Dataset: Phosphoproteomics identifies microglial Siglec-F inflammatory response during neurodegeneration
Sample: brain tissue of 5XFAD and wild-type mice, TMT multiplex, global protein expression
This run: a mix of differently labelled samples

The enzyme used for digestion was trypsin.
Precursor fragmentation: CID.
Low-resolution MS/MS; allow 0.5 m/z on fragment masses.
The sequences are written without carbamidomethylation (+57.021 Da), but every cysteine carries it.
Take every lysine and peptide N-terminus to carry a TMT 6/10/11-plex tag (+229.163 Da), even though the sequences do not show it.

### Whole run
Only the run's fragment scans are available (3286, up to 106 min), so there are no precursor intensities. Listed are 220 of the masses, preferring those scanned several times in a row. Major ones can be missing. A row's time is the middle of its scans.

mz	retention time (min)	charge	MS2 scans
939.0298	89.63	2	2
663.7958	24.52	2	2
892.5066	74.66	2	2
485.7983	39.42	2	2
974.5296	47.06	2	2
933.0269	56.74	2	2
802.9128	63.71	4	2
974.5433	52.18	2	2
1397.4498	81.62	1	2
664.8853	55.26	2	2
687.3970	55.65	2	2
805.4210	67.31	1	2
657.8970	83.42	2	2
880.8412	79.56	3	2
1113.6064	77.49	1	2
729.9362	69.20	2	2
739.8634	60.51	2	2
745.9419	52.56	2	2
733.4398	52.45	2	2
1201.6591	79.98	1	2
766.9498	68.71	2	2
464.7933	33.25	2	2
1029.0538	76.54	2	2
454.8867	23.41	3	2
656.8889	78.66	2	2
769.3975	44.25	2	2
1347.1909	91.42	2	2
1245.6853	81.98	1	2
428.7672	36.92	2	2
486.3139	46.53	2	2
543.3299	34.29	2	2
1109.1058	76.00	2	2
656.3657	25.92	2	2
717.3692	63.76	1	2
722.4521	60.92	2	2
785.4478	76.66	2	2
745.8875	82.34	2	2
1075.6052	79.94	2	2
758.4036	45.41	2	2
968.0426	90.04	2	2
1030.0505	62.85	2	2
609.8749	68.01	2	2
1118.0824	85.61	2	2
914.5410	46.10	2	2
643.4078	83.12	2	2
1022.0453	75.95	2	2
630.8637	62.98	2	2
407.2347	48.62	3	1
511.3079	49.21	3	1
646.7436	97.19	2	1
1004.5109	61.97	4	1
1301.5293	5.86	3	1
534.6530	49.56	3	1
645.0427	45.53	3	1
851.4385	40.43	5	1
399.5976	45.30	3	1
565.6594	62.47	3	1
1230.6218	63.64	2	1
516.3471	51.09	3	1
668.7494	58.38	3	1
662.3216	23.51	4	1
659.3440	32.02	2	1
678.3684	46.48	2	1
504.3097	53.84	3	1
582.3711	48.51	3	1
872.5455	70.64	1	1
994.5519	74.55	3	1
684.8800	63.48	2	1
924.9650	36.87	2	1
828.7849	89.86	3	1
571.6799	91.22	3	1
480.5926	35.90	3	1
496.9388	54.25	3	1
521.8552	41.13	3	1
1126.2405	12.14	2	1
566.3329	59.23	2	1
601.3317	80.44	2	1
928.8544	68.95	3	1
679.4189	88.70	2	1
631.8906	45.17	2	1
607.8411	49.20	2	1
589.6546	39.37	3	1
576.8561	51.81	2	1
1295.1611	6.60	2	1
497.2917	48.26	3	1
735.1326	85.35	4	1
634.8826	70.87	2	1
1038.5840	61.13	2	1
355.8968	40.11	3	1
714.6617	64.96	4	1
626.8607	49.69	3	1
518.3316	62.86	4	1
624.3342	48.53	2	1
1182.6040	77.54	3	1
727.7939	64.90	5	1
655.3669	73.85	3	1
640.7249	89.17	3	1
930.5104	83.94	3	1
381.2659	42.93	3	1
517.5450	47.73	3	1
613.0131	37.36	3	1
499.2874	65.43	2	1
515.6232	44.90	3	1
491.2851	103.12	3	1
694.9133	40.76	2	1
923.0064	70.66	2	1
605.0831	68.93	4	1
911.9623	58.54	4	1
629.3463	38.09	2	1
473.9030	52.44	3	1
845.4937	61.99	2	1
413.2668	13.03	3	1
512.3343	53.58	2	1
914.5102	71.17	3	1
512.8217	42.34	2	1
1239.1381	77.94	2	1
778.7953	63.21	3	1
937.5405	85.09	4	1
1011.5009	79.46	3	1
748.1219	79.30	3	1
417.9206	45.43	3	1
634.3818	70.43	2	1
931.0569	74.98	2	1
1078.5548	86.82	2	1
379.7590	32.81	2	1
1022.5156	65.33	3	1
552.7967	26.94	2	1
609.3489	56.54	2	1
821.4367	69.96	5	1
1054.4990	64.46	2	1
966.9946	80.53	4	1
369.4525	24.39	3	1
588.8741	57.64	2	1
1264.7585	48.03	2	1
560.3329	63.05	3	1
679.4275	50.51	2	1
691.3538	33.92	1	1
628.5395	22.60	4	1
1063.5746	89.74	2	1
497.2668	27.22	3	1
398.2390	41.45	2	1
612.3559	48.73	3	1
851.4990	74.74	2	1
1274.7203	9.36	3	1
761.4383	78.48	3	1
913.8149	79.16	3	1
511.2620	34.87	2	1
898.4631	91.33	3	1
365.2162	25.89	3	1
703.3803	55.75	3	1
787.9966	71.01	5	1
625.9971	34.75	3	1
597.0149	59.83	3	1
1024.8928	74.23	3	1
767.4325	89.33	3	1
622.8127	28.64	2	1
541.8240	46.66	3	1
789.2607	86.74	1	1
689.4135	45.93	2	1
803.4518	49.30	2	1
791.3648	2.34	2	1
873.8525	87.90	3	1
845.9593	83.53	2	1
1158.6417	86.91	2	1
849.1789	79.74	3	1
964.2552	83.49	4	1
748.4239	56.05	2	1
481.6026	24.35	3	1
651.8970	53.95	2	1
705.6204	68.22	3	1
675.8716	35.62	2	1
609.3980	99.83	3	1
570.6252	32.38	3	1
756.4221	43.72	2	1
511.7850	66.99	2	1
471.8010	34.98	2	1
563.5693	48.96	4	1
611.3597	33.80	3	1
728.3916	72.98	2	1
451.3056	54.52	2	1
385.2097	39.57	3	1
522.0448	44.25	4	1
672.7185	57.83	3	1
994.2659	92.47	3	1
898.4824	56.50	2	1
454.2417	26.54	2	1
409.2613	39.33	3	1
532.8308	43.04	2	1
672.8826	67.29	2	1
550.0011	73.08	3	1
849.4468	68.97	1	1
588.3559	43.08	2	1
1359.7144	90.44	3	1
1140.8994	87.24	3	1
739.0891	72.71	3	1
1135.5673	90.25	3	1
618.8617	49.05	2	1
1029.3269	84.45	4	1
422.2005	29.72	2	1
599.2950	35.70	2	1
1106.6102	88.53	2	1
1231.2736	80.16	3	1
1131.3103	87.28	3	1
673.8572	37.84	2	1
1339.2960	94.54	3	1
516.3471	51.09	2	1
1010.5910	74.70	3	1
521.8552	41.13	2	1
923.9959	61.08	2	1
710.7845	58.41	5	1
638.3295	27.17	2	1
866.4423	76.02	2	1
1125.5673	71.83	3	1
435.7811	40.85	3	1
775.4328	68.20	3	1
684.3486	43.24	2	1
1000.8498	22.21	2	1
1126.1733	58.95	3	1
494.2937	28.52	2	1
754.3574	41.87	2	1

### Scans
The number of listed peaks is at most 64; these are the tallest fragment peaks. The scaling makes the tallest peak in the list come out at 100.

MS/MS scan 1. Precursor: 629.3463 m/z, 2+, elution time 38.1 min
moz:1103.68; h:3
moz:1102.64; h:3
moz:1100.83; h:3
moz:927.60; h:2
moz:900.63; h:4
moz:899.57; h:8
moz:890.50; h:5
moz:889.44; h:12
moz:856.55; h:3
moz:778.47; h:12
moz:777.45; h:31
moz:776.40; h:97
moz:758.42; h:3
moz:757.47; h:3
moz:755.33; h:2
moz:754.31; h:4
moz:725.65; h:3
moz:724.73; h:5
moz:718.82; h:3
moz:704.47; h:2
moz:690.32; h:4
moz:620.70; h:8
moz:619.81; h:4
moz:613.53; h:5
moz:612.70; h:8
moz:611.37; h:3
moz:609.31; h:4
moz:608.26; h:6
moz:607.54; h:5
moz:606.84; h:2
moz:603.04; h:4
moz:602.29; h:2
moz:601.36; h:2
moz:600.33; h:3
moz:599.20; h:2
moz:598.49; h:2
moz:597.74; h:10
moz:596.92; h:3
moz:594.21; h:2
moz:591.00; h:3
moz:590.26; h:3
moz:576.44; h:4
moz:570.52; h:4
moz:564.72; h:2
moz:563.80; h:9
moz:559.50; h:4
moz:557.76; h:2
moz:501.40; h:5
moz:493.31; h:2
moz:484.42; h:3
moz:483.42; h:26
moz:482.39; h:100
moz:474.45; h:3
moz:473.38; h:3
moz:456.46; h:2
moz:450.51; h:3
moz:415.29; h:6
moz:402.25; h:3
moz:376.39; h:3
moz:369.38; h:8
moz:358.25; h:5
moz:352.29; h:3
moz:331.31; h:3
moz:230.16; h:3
First choice: TAVCDIPPR - 99%
Assignments: 369.38 -> y3, 482.39 -> y4, 597.74 -> y5, 757.47 -> y6, 856.55 -> y7, 927.60 -> y8, 331.31 -> b1, 402.25 -> b2, 501.40 -> b3, 776.40 -> b5, 889.44 -> b6, 352.29 -> y3-NH3, 758.42 -> b5-H2O, 473.38 -> a3, 777.45 -> b5 M+1, 890.50 -> b6 M+1

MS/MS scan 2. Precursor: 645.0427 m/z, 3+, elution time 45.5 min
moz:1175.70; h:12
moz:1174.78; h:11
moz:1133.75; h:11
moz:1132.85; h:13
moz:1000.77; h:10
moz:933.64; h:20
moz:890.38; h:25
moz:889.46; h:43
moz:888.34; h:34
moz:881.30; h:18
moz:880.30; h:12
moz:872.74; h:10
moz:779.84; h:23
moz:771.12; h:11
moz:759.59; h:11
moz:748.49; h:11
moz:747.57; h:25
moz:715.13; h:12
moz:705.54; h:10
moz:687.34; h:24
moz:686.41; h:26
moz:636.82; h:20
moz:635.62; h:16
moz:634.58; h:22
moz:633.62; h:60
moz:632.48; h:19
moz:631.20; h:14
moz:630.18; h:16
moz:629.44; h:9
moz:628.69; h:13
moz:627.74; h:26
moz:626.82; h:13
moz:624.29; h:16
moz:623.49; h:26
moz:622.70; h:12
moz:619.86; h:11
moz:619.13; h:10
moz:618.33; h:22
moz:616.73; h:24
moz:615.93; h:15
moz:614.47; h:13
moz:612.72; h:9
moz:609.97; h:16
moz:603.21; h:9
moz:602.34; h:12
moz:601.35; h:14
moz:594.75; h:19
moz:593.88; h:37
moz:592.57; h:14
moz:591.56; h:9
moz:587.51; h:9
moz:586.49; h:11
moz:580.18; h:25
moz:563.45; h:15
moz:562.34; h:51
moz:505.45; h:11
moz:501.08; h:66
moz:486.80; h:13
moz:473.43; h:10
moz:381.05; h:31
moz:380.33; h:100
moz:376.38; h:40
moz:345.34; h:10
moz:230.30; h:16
First choice: KGDLQWNAGEK - 99%
Assignments: 376.38 -> y1, 505.45 -> y2, 562.34 -> y3, 633.62 -> y4, 747.57 -> y5, 933.64 -> y6, 1174.78 -> y8, 759.59 -> b3, 380.33 -> b3^2, 872.74 -> b4, 1000.77 -> b5, 501.08 -> b5^2, 593.88 -> b6^2, 715.13 -> b9^2, 779.84 -> b10^2, 563.45 -> y3 M+1, 634.58 -> y4 M+1, 748.49 -> y5 M+1

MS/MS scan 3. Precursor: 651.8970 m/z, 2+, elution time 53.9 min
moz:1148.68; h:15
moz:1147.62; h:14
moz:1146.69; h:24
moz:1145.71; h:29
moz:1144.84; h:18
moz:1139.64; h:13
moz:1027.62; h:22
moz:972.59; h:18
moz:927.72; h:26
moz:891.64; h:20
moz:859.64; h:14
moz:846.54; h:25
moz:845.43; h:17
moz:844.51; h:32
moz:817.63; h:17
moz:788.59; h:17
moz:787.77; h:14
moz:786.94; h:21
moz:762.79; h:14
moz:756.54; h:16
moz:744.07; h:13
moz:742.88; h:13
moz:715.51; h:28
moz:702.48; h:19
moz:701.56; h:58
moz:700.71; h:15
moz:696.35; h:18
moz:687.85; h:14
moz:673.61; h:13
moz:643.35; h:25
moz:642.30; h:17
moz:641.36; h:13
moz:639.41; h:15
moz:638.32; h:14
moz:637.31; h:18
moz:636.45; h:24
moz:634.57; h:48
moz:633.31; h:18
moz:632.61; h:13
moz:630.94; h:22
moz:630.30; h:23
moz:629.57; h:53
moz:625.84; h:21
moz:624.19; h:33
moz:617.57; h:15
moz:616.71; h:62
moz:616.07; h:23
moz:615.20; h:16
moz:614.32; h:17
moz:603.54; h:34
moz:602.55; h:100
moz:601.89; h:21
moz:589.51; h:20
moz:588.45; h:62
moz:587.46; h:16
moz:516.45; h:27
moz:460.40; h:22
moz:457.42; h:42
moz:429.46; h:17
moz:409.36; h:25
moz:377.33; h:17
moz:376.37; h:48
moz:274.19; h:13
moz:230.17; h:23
First choice: GGIMLPEK - 95%
Assignments: 376.37 -> y1, 602.55 -> y3, 715.51 -> y4, 846.54 -> y5, 457.42 -> b3, 588.45 -> b4, 701.56 -> b5, 927.72 -> b7, 429.46 -> a3, 377.33 -> y1 M+1, 589.51 -> b4 M+1, 603.54 -> y3 M+1, 702.48 -> b5 M+1

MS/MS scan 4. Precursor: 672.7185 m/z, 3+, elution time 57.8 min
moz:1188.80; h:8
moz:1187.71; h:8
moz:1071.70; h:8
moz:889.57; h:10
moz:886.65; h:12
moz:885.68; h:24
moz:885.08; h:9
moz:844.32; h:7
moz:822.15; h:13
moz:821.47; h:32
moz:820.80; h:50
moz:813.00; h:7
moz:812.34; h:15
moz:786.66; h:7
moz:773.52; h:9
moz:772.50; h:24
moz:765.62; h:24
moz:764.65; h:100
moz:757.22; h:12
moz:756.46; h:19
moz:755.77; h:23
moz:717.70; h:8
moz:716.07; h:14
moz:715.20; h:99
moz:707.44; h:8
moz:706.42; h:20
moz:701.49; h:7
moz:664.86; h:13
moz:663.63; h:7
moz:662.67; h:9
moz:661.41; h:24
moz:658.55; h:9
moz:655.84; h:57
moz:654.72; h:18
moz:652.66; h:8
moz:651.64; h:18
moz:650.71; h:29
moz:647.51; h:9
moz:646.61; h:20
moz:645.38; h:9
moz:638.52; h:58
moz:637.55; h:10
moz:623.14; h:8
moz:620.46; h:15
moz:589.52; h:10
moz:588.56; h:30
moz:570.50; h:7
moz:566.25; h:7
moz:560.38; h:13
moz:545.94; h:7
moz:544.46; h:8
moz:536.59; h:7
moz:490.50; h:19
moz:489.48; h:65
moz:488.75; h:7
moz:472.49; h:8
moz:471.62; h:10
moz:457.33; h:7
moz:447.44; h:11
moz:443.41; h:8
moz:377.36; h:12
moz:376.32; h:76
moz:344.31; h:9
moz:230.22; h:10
First choice: ASAELALGENNEVLK - 99%
Assignments: 376.32 -> y1, 489.48 -> y2, 588.56 -> y3, 717.70 -> y4, 623.14 -> y9^2, 658.55 -> y10^2, 701.49 -> b5, 772.50 -> b6, 885.68 -> b7, 443.41 -> b7^2, 1071.70 -> b9, 536.59 -> b9^2, 650.71 -> b11^2, 764.65 -> b13^2, 820.80 -> b14^2, 715.20 -> y11^2 or b12^2, 377.36 -> y1 M+1, 490.50 -> y2 M+1, 589.52 -> y3 M+1, 773.52 -> b6 M+1, 886.65 -> b7 M+1

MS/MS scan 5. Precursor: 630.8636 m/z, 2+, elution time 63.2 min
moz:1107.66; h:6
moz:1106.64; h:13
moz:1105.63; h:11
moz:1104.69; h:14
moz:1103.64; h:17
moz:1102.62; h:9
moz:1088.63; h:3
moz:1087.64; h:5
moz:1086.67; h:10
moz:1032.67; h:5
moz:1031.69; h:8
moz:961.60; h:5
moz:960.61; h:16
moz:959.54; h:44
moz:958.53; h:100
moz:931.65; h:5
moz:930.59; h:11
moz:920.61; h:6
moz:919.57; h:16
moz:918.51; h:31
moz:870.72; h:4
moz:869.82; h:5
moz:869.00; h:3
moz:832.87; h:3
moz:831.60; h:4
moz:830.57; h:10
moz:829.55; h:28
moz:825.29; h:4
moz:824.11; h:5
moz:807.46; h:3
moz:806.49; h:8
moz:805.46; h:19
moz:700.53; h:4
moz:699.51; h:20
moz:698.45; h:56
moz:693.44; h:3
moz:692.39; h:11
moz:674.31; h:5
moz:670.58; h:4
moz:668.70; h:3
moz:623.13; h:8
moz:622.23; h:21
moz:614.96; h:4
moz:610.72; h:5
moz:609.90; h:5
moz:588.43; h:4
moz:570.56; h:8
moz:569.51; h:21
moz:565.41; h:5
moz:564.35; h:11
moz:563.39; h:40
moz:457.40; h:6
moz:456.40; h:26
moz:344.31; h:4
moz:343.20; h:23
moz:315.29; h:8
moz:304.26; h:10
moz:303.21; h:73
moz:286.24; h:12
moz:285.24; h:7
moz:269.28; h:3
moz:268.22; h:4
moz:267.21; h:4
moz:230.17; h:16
First choice: LLIEMEQR - 99%
Assignments: 303.21 -> y2, 563.39 -> y4, 692.39 -> y5, 805.46 -> y6, 918.51 -> y7, 343.20 -> b1, 456.40 -> b2, 569.51 -> b3, 698.45 -> b4, 829.55 -> b5, 958.53 -> b6, 1086.67 -> b7, 285.24 -> y2-H2O, 286.24 -> y2-NH3, 674.31 -> y5-H2O, 315.29 -> a1, 670.58 -> a4, 930.59 -> a6, 622.23 -> precursor-H2O^2, 457.40 -> b2 M+1, 564.35 -> y4 M+1, 570.56 -> b3 M+1, 693.44 -> y5 M+1, 699.51 -> b4 M+1, 806.49 -> y6 M+1, 830.57 -> b5 M+1, 919.57 -> y7 M+1, 959.54 -> b6 M+1, 1087.64 -> b7 M+1

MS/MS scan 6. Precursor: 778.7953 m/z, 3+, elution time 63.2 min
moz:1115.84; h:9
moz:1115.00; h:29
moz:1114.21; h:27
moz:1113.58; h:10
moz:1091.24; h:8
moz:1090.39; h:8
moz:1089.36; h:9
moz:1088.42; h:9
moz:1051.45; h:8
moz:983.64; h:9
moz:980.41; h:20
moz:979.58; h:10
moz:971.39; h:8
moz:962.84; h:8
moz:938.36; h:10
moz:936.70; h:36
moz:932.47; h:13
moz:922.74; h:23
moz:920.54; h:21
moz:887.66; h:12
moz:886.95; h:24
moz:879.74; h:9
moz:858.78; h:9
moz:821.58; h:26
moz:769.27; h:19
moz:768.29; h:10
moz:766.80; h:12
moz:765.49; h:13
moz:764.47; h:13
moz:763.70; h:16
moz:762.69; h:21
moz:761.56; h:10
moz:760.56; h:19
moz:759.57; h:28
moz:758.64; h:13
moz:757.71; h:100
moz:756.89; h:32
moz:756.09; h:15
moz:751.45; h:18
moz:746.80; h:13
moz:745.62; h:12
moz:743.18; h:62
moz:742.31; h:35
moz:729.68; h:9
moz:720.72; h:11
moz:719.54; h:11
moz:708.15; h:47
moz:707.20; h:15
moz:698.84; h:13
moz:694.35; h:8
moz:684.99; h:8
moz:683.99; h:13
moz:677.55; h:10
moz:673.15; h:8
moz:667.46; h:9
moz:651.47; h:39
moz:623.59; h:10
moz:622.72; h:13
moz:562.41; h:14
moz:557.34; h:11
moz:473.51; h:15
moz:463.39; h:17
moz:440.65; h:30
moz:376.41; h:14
First choice: KADIGVAMGIVGSDVSK - 99%
Assignments: 376.41 -> y1, 463.39 -> y2, 562.41 -> y3, 677.55 -> y4, 821.58 -> y6, 920.54 -> y7, 651.47 -> b9^2, 708.15 -> b10^2, 757.71 -> b11^2, 936.70 -> b15^2, 980.41 -> b16^2, 745.62 -> a3

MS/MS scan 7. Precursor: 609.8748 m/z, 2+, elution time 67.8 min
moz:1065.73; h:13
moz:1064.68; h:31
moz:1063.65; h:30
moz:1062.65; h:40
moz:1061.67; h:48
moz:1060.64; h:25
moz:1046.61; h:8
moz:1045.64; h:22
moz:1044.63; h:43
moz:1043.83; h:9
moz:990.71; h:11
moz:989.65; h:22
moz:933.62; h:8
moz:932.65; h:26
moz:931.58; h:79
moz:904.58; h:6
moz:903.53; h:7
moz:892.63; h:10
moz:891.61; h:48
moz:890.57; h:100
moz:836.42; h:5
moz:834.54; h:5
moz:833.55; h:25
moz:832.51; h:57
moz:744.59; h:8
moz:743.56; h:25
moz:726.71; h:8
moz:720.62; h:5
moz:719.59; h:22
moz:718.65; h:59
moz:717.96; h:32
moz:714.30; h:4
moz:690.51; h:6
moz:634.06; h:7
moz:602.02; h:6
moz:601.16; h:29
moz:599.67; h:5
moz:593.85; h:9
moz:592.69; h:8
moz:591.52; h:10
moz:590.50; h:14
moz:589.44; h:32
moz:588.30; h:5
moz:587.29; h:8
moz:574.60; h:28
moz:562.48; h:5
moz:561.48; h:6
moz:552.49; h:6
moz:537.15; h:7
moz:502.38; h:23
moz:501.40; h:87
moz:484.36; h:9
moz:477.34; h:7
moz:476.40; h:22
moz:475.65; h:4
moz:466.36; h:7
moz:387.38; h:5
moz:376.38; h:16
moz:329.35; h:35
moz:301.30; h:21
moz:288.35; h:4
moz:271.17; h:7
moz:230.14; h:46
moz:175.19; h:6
First choice: VFLENVIR - 99%
Assignments: 175.19 -> y1, 288.35 -> y2, 387.38 -> y3, 501.40 -> y4, 743.56 -> y6, 890.57 -> y7, 329.35 -> b1, 476.40 -> b2, 589.44 -> b3, 832.51 -> b5, 931.58 -> b6, 1044.63 -> b7, 271.17 -> y2-NH3, 484.36 -> y4-NH3, 301.30 -> a1, 561.48 -> a3, 690.51 -> a4, 903.53 -> a6, 601.16 -> precursor-H2O^2, 477.34 -> b2 M+1, 502.38 -> y4 M+1, 590.50 -> b3 M+1, 744.59 -> y6 M+1, 833.55 -> b5 M+1, 891.61 -> y7 M+1, 932.65 -> b6 M+1, 1045.64 -> b7 M+1

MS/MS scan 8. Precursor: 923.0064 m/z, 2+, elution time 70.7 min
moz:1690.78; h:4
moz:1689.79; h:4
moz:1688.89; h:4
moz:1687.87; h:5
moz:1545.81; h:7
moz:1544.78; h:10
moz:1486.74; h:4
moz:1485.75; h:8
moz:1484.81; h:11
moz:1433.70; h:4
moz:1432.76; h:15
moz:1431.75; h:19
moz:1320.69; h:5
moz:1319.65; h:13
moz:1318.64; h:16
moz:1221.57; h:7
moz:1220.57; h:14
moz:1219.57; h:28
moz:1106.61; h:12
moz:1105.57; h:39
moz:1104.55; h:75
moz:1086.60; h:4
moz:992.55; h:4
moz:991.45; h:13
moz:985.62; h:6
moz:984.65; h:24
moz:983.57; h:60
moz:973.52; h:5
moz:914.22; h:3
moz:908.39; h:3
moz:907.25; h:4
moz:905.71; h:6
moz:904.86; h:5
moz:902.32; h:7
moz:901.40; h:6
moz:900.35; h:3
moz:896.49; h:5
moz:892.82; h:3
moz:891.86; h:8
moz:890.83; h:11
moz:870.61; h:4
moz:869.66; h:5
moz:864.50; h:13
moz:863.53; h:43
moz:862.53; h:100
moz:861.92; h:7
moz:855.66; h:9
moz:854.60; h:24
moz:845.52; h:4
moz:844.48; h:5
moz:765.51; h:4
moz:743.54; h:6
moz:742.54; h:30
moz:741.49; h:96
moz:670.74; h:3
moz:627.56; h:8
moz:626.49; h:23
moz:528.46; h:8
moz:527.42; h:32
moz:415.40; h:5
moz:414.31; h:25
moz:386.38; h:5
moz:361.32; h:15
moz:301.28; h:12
First choice: AILVDLEPGTMDSVR - 99%
Assignments: 361.32 -> y3, 765.51 -> y7, 862.53 -> y8, 991.45 -> y9, 1104.55 -> y10, 1219.57 -> y11, 1318.64 -> y12, 1431.75 -> y13, 1544.78 -> y14, 301.28 -> b1, 414.31 -> b2, 527.42 -> b3, 626.49 -> b4, 741.49 -> b5, 854.60 -> b6, 983.57 -> b7, 1484.81 -> b12, 844.48 -> y8-H2O, 973.52 -> y9-H2O, 1086.60 -> y10-H2O, 386.38 -> a2, 914.22 -> precursor-H2O^2, 415.40 -> b2 M+1, 528.46 -> b3 M+1, 627.56 -> b4 M+1, 742.54 -> b5 M+1, 855.66 -> b6 M+1, 863.53 -> y8 M+1, 984.65 -> b7 M+1, 992.55 -> y9 M+1, 1105.57 -> y10 M+1, 1220.57 -> y11 M+1, 1319.65 -> y12 M+1, 1432.76 -> y13 M+1, 1485.75 -> b12 M+1, 1545.81 -> y14 M+1

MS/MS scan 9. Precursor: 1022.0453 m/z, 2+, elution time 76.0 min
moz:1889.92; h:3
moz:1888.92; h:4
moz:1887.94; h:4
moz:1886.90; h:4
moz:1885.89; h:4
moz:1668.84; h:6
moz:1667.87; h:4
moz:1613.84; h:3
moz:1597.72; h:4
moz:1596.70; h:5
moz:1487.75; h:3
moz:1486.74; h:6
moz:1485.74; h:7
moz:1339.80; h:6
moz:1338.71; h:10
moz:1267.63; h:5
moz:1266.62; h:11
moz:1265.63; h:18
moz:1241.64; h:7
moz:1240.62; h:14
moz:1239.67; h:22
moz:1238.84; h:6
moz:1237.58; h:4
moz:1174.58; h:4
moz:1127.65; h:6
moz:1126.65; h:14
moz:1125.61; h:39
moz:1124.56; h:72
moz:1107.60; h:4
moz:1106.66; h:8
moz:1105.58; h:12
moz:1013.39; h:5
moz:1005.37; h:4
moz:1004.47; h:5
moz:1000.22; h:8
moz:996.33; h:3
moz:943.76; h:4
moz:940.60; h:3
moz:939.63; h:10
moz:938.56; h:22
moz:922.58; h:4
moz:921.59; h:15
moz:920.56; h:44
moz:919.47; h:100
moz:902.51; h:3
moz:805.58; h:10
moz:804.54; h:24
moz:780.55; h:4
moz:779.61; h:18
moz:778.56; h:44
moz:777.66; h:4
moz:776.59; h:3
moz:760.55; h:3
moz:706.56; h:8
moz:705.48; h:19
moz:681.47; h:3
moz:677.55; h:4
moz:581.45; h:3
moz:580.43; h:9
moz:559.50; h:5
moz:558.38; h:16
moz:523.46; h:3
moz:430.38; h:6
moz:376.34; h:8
First choice: SIQFVDWCPTGFK - 99%
Assignments: 376.34 -> y1, 523.46 -> y2, 580.43 -> y3, 681.47 -> y4, 778.56 -> y5, 938.56 -> y6, 1124.56 -> y7, 1239.67 -> y8, 1338.71 -> y9, 1485.74 -> y10, 1613.84 -> y11, 430.38 -> b2, 558.38 -> b3, 705.48 -> b4, 804.54 -> b5, 919.47 -> b6, 1105.58 -> b7, 1265.63 -> b8, 1667.87 -> b12, 760.55 -> y5-H2O, 902.51 -> b6-NH3, 677.55 -> a4, 776.59 -> a5, 1237.58 -> a8, 559.50 -> b3 M+1, 581.45 -> y3 M+1, 706.56 -> b4 M+1, 779.61 -> y5 M+1, 805.58 -> b5 M+1, 920.56 -> b6 M+1, 939.63 -> y6 M+1, 1125.61 -> y7 M+1, 1240.62 -> y8 M+1, 1266.62 -> b8 M+1, 1339.80 -> y9 M+1, 1486.74 -> y10 M+1

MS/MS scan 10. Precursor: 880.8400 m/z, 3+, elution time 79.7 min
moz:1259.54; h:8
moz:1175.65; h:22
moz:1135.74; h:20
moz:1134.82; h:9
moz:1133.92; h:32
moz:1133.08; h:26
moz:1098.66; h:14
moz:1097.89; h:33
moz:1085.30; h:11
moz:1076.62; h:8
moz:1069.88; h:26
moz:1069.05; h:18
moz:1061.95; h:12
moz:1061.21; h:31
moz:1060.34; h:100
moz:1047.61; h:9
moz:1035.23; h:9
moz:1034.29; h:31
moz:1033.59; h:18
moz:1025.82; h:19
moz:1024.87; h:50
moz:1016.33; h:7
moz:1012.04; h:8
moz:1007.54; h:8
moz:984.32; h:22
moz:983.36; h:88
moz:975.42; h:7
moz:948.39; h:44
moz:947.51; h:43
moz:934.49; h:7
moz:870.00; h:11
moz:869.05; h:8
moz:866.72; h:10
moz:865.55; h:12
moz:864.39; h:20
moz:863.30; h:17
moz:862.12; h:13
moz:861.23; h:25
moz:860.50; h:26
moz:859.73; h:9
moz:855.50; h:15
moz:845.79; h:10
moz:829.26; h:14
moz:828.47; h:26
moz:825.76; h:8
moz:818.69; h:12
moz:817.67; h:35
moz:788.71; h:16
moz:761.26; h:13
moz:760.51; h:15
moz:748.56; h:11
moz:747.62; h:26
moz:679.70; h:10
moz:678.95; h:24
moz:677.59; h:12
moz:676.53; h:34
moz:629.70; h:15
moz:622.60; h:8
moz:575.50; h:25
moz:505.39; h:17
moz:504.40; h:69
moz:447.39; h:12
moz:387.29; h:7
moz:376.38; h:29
First choice: AKDINQEVYNFLATAGAK - 99%
Assignments: 376.38 -> y1, 447.39 -> y2, 504.40 -> y3, 575.50 -> y4, 676.53 -> y5, 747.62 -> y6, 860.50 -> y7, 1007.54 -> y8, 934.49 -> y15^2, 387.29 -> b3^2, 629.70 -> b7^2, 678.95 -> b8^2, 760.51 -> b9^2, 817.67 -> b10^2, 947.51 -> b12^2, 983.36 -> b13^2, 1033.59 -> b14^2, 1069.05 -> b15^2, 1097.89 -> b16^2, 1133.08 -> b17^2, 1024.87 -> b14-H2O^2, 1060.34 -> b15-H2O^2, 505.39 -> y3 M+1, 677.59 -> y5 M+1, 748.56 -> y6 M+1

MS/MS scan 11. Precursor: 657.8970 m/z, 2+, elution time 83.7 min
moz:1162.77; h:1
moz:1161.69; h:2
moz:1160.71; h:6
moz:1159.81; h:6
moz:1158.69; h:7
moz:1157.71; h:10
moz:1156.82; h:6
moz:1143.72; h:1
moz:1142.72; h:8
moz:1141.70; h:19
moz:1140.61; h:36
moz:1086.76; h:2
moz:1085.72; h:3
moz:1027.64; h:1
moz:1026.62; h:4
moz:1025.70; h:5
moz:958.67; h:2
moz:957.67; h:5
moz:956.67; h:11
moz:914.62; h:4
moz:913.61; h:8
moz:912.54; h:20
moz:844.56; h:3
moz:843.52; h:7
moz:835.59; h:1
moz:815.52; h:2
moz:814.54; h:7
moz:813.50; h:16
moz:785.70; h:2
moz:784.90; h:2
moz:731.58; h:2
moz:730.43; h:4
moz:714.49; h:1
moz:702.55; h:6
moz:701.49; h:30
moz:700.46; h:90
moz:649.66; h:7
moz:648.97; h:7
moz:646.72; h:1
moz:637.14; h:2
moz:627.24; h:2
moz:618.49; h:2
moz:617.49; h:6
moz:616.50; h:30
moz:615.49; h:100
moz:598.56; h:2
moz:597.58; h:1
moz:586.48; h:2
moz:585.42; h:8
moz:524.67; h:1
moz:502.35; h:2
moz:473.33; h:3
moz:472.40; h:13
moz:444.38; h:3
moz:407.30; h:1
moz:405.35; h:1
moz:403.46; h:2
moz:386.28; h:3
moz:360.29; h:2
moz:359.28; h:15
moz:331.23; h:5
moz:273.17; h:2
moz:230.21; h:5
First choice: EIIDLVLDR - 99%
Assignments: 615.49 -> y5, 730.43 -> y6, 843.52 -> y7, 956.67 -> y8, 359.28 -> b1, 472.40 -> b2, 585.42 -> b3, 700.46 -> b4, 813.50 -> b5, 912.54 -> b6, 1025.70 -> b7, 1140.61 -> b8, 386.28 -> y3-NH3, 331.23 -> a1, 444.38 -> a2, 648.97 -> precursor-H2O^2, 360.29 -> b1 M+1, 473.33 -> b2 M+1, 586.48 -> b3 M+1, 616.50 -> y5 M+1, 701.49 -> b4 M+1, 731.58 -> y6 M+1, 814.54 -> b5 M+1, 844.56 -> y7 M+1, 913.61 -> b6 M+1, 957.67 -> y8 M+1, 1026.62 -> b7 M+1, 1141.70 -> b8 M+1

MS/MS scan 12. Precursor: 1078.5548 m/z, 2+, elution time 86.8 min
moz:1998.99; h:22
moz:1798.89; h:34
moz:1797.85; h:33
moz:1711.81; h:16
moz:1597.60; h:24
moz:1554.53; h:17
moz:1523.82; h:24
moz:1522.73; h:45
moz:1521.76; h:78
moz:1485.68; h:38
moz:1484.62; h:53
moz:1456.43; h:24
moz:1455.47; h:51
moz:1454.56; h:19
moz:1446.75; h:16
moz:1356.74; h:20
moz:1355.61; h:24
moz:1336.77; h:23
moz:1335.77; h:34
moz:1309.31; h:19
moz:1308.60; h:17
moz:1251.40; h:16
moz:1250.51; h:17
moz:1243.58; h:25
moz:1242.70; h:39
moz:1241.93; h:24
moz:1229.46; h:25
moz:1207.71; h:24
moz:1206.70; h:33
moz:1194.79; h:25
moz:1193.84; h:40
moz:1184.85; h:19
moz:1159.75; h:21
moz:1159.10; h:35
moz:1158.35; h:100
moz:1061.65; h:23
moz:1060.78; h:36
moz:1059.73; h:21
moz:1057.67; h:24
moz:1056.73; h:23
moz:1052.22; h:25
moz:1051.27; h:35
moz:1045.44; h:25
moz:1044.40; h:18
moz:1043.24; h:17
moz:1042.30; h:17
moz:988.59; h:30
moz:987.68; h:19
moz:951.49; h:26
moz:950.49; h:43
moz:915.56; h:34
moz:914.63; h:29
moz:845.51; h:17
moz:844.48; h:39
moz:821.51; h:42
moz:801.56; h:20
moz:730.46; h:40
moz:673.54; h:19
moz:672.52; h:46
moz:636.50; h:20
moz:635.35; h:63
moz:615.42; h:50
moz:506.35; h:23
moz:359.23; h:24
First choice: EFEGEEEYLEILGITR - 99%
Assignments: 672.52 -> y6, 801.56 -> y7, 914.63 -> y8, 1206.70 -> y10, 1335.77 -> y11, 1521.76 -> y13, 1797.85 -> y15, 359.23 -> b1, 506.35 -> b2, 635.35 -> b3, 821.51 -> b5, 950.49 -> b6, 1242.70 -> b8, 1355.61 -> b9, 1484.62 -> b10, 1059.73 -> y9-H2O, 1446.75 -> y12-H2O, 636.50 -> b3 M+1, 673.54 -> y6 M+1, 951.49 -> b6 M+1, 1207.71 -> y10 M+1, 1243.58 -> b8 M+1, 1336.77 -> y11 M+1, 1356.74 -> b9 M+1, 1485.68 -> b10 M+1, 1522.73 -> y13 M+1, 1798.89 -> y15 M+1

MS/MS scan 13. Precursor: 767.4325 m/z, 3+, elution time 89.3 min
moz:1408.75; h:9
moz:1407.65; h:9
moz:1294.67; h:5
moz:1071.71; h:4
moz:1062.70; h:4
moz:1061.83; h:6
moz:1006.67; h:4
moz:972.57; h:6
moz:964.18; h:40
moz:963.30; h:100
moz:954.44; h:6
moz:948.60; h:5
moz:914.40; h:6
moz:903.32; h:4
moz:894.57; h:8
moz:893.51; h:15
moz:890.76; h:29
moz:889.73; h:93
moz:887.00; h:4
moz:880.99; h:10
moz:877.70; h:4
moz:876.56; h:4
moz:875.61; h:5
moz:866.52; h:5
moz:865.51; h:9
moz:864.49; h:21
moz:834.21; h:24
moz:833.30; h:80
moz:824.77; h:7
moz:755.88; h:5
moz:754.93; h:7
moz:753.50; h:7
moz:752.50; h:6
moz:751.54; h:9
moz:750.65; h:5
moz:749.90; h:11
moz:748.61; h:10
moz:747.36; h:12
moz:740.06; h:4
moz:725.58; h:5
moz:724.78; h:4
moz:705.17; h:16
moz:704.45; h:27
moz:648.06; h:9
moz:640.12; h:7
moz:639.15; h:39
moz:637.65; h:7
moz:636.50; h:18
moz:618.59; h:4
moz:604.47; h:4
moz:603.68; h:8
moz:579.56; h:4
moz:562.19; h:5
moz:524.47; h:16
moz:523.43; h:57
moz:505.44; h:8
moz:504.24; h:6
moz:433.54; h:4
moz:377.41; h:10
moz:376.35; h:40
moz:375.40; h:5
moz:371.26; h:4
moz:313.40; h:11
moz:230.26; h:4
First choice: MAATFIGNSTAIQELFK - 99%
Assignments: 376.35 -> y1, 523.43 -> y2, 636.50 -> y3, 893.51 -> y5, 1006.67 -> y6, 751.54 -> b5, 864.49 -> b6, 1294.67 -> b11, 648.06 -> b11^2, 1407.65 -> b12, 704.45 -> b12^2, 833.30 -> b14^2, 889.73 -> b15^2, 963.30 -> b16^2, 505.44 -> y2-H2O, 875.61 -> y5-H2O, 639.15 -> b11-H2O^2, 377.41 -> y1 M+1, 524.47 -> y2 M+1, 637.65 -> y3 M+1, 865.51 -> b6 M+1, 894.57 -> y5 M+1, 1408.75 -> b12 M+1

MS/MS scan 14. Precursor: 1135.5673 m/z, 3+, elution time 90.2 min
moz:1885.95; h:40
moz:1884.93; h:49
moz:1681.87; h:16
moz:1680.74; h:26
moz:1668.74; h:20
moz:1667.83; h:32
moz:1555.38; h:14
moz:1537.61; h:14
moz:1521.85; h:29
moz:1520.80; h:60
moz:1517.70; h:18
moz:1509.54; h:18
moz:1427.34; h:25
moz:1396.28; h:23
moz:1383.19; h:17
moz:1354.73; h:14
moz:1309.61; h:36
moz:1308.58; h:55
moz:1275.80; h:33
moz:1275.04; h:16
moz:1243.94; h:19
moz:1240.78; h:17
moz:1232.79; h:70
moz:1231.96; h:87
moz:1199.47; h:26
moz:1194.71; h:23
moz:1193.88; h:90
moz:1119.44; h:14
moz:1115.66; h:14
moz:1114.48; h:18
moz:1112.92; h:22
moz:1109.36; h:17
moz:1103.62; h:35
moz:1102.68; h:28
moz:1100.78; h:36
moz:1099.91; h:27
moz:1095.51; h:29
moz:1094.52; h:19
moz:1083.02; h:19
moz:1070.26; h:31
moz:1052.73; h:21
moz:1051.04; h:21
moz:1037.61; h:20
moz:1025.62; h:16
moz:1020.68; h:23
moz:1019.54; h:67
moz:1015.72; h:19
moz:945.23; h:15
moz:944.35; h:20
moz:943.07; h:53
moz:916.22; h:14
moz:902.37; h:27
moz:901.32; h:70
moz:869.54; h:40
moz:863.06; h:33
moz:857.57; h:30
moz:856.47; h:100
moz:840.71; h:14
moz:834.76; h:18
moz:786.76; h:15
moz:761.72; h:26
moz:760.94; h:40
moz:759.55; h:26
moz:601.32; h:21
First choice: VGNIEYFGMGGYYGFPLQYYPYYGK - 99%
Assignments: 856.47 -> y5, 1019.54 -> y6, 1520.80 -> y10, 760.94 -> y10^2, 1667.83 -> y11, 863.06 -> y12^2, 944.35 -> y13^2, 1083.02 -> y16^2, 1354.73 -> b11, 1517.70 -> b12, 1680.74 -> b13, 869.54 -> b14^2, 1884.93 -> b15, 943.07 -> b15^2, 1193.88 -> b19^2, 1275.04 -> b20^2, 1396.28 -> b22-H2O^2, 759.55 -> b12^2 or y4, 857.57 -> y5 M+1, 1020.68 -> y6 M+1, 1521.85 -> y10 M+1, 1668.74 -> y11 M+1, 1681.87 -> b13 M+1, 1885.95 -> b15 M+1

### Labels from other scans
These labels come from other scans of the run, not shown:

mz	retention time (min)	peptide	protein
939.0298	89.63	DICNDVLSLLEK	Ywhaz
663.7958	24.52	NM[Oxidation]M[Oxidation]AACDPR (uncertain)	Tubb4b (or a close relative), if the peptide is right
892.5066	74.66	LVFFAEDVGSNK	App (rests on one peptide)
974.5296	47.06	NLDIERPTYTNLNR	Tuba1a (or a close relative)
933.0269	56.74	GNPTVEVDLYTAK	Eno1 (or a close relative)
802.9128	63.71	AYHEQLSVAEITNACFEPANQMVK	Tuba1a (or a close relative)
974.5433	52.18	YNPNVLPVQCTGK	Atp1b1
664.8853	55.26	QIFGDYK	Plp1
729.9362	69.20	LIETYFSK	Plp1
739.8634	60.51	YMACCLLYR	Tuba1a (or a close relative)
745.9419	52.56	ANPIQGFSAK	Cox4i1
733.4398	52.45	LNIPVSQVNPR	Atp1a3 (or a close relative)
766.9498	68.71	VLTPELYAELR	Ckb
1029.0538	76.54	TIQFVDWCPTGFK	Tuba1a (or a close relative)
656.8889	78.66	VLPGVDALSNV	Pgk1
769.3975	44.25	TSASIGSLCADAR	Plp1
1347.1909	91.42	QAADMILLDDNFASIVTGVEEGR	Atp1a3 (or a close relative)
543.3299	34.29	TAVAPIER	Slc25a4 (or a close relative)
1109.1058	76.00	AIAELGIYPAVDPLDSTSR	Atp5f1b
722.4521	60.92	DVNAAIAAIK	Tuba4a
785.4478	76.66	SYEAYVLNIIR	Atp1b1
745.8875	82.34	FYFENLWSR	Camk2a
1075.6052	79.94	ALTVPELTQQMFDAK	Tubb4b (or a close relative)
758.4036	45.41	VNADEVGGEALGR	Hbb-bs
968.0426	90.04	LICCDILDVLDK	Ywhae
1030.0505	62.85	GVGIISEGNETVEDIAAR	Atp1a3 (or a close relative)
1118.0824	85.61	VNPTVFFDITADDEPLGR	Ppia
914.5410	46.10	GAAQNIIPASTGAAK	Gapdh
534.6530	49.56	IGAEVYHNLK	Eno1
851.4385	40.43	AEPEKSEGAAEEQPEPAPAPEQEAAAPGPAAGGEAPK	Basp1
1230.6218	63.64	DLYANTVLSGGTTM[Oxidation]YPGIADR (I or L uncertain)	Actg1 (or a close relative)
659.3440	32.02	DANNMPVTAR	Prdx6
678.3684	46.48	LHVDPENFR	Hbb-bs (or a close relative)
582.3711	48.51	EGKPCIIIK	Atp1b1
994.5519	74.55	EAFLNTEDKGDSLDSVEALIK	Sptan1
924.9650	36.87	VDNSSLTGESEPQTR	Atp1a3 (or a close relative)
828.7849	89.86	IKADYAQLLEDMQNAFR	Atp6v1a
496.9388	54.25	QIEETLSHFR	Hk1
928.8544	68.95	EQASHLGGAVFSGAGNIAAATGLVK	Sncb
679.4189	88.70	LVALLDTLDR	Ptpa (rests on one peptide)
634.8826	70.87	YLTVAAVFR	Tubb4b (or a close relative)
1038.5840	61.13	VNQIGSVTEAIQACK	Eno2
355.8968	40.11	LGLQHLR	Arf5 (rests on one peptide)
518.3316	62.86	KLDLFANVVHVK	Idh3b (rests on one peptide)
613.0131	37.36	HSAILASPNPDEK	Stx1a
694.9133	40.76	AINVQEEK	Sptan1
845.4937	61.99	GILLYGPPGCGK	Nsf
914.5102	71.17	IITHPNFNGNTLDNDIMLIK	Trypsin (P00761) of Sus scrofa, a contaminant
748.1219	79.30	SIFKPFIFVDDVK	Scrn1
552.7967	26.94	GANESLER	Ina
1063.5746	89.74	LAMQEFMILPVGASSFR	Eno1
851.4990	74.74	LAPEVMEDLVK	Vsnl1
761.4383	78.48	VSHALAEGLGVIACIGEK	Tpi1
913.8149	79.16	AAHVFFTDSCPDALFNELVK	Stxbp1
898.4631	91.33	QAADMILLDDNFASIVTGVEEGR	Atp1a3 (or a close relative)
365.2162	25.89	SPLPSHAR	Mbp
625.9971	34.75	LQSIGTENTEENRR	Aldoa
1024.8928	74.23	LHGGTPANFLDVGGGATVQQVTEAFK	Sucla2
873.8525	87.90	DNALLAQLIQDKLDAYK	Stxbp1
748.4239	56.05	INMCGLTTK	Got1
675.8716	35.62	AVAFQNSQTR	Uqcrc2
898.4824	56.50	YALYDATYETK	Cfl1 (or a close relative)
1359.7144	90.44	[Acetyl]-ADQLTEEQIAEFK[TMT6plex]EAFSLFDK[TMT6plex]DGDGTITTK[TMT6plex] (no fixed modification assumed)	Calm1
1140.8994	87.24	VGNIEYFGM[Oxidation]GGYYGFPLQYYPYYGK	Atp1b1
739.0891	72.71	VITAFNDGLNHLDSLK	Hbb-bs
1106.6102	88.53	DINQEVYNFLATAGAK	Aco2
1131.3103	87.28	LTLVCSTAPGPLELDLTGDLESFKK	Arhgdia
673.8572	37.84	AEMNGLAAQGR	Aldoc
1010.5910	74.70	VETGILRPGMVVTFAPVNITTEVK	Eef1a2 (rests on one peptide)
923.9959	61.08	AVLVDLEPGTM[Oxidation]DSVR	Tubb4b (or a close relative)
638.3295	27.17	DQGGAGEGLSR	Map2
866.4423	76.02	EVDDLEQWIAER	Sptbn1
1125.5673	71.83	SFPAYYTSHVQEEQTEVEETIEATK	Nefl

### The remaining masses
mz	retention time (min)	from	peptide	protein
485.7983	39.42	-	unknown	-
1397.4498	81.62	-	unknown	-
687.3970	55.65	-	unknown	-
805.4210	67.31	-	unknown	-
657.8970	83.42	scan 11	EIIDLVLDR	Tuba1a (or a close relative)
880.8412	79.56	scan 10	AKDINQEVYNFLATAGAK	Aco2
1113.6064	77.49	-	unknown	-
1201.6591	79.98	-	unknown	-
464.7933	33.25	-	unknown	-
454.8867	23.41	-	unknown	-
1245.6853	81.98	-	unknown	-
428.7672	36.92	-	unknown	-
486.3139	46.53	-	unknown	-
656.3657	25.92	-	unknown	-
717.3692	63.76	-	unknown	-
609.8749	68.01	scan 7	VFLENVIR	H4c1
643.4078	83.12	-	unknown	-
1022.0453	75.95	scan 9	SIQFVDWCPTGFK	Tuba1b (or a close relative)
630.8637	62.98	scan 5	LLIEMEQR	Ckb
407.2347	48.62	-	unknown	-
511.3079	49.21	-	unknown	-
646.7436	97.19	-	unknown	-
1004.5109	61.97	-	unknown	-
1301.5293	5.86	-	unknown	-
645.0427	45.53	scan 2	KGDLQWNAGEK	Snap91
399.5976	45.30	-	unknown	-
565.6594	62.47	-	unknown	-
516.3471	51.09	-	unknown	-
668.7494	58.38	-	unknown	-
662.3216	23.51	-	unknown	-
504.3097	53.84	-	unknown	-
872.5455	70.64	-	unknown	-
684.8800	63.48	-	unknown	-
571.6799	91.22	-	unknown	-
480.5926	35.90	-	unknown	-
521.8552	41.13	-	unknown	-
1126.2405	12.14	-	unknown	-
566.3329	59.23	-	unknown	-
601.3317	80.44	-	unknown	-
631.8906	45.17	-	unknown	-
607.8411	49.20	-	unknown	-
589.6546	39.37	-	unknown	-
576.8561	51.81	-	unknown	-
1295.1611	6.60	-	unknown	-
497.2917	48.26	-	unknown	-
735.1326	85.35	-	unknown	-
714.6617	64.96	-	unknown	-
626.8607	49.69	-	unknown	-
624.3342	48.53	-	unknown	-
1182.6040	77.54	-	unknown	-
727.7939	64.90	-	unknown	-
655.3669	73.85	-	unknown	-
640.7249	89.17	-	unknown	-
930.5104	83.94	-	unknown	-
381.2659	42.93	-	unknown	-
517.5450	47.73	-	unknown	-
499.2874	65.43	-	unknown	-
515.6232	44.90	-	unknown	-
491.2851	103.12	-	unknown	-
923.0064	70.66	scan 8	AILVDLEPGTMDSVR	Tubb5 (or a close relative)
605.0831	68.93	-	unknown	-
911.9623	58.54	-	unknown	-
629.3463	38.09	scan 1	TAVCDIPPR	Tubb4b (or a close relative)
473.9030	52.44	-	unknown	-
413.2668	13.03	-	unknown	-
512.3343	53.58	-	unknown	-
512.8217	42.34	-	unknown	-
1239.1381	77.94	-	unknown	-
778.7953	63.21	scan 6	KADIGVAMGIVGSDVSK	Atp1a1
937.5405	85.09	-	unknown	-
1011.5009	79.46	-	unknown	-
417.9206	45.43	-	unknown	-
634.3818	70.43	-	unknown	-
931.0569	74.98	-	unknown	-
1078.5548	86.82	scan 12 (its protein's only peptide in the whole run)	EFEGEEEYLEILGITR	Lsamp (rests on one peptide)
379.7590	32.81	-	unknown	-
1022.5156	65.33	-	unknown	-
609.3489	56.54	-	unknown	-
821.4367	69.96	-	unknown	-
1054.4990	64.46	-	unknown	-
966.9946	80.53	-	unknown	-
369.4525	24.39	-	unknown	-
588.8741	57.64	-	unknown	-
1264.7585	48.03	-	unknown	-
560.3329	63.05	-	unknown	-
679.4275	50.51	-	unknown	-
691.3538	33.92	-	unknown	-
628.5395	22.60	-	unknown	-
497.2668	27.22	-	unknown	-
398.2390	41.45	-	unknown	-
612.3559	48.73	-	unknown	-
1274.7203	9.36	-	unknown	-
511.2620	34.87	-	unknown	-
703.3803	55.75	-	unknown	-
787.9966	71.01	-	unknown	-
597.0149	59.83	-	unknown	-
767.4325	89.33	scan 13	MAATFIGNSTAIQELFK	Tubb4a
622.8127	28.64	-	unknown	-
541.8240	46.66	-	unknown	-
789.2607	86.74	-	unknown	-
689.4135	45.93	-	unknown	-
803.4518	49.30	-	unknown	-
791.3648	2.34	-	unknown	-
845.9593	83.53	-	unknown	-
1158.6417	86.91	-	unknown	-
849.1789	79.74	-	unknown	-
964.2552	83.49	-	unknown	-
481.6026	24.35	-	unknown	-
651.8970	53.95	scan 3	GGIMLPEK	Hspe1
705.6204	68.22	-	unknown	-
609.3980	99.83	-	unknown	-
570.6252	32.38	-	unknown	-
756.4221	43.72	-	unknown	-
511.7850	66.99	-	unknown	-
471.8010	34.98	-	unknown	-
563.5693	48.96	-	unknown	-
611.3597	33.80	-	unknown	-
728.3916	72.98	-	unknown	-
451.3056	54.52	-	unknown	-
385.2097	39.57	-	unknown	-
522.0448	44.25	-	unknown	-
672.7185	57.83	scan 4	ASAELALGENNEVLK	Got2
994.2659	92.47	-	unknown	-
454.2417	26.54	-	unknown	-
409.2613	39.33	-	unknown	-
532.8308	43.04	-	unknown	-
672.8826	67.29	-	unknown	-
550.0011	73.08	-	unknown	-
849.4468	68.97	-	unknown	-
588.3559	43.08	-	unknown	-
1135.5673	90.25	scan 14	VGNIEYFGMGGYYGFPLQYYPYYGK	Atp1b1
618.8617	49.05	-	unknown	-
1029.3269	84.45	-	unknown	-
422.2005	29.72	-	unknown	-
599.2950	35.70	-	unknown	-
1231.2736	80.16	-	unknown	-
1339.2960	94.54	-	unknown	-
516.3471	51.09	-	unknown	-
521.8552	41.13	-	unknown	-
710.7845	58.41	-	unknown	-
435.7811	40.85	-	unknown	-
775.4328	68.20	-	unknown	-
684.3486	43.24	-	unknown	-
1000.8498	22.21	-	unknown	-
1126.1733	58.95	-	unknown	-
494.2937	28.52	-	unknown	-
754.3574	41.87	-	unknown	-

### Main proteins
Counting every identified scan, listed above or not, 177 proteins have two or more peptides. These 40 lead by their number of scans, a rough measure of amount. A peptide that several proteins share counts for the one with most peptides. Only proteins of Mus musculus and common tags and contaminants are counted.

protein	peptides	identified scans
Tubulin alpha-1A chain (Tuba1a, P68369) (or a close relative)	22	44
Tubulin beta-4B chain (Tubb4b, P68372)	26	43
Sodium/potassium-transporting ATPase subunit alpha-3 (Atp1a3, Q6PIC6)	25	40
ATP synthase F(1) complex catalytic subunit beta, mitochondrial (Atp5f1b, P56480)	22	32
Spectrin alpha chain, non-erythrocytic 1 (Sptan1, P16546)	29	30
Actin, cytoplasmic 2 (Actg1, P63260)	17	29
Clathrin heavy chain 1 (Cltc, Q68FD5)	22	25
Glyceraldehyde-3-phosphate dehydrogenase (Gapdh, P16858)	15	25
Dihydropyrimidinase-related protein 2 (Dpysl2, O08553)	16	19
Fructose-bisphosphate aldolase A (Aldoa, P05064)	17	18
ATP synthase F(1) complex subunit alpha, mitochondrial (Atp5f1a, Q03265)	13	17
Creatine kinase B-type (Ckb, Q04447)	11	17
Heat shock cognate 71 kDa protein (Hspa8, P63017)	14	16
Pyruvate kinase PKM (Pkm, P52480)	14	16
Alpha-enolase (Eno1, P17182)	13	16
Synapsin-1 (Syn1, O88935)	12	15
Malate dehydrogenase, mitochondrial (Mdh2, P08249)	11	14
Synaptosomal-associated protein 25 (Snap25, P60879)	9	14
Sodium/potassium-transporting ATPase subunit beta-1 (Atp1b1, P14094)	7	14
Dynamin-1 (Dnm1, P39053)	12	13
Vesicle-fusing ATPase (Nsf, P46460)	12	13
Aconitate hydratase, mitochondrial (Aco2, Q99KI0)	12	13
Calcium/calmodulin-dependent protein kinase type II subunit alpha (Camk2a, P11798)	11	13
Syntaxin-binding protein 1 (Stxbp1, O08599)	12	12
Hexokinase-1 (Hk1, P17710)	12	12
ADP/ATP translocase 1 (Slc25a4, P48962)	9	12
14-3-3 protein zeta/delta (Ywhaz, P63101)	8	12
14-3-3 protein gamma (Ywhag, P61982)	9	11
Glutamine synthetase (Glul, P15105)	9	11
Gamma-enolase (Eno2, P17183)	8	11
Beta-globin (Hbb-bs, A8DUK4)	7	11
Isoform 4 of Myelin basic protein (Mbp, P04370-4)	6	11
Aspartate aminotransferase, cytoplasmic (Got1, P05201)	10	10
Sodium/potassium-transporting ATPase subunit alpha-1 (Atp1a1, Q8VDN2)	10	10
Guanine nucleotide-binding protein G(I)/G(S)/G(T) subunit beta-1 (Gnb1, P62874)	10	10
Glial fibrillary acidic protein (Gfap, P03995)	10	10
L-lactate dehydrogenase B chain (Ldhb, P16125)	9	10
Triosephosphate isomerase (Tpi1, P17751)	7	10
2',3'-cyclic-nucleotide 3'-phosphodiesterase (Cnp, P16330)	9	9
Plasma membrane calcium-transporting ATPase 2 (Atp2b2, Q9R0K7)	8	9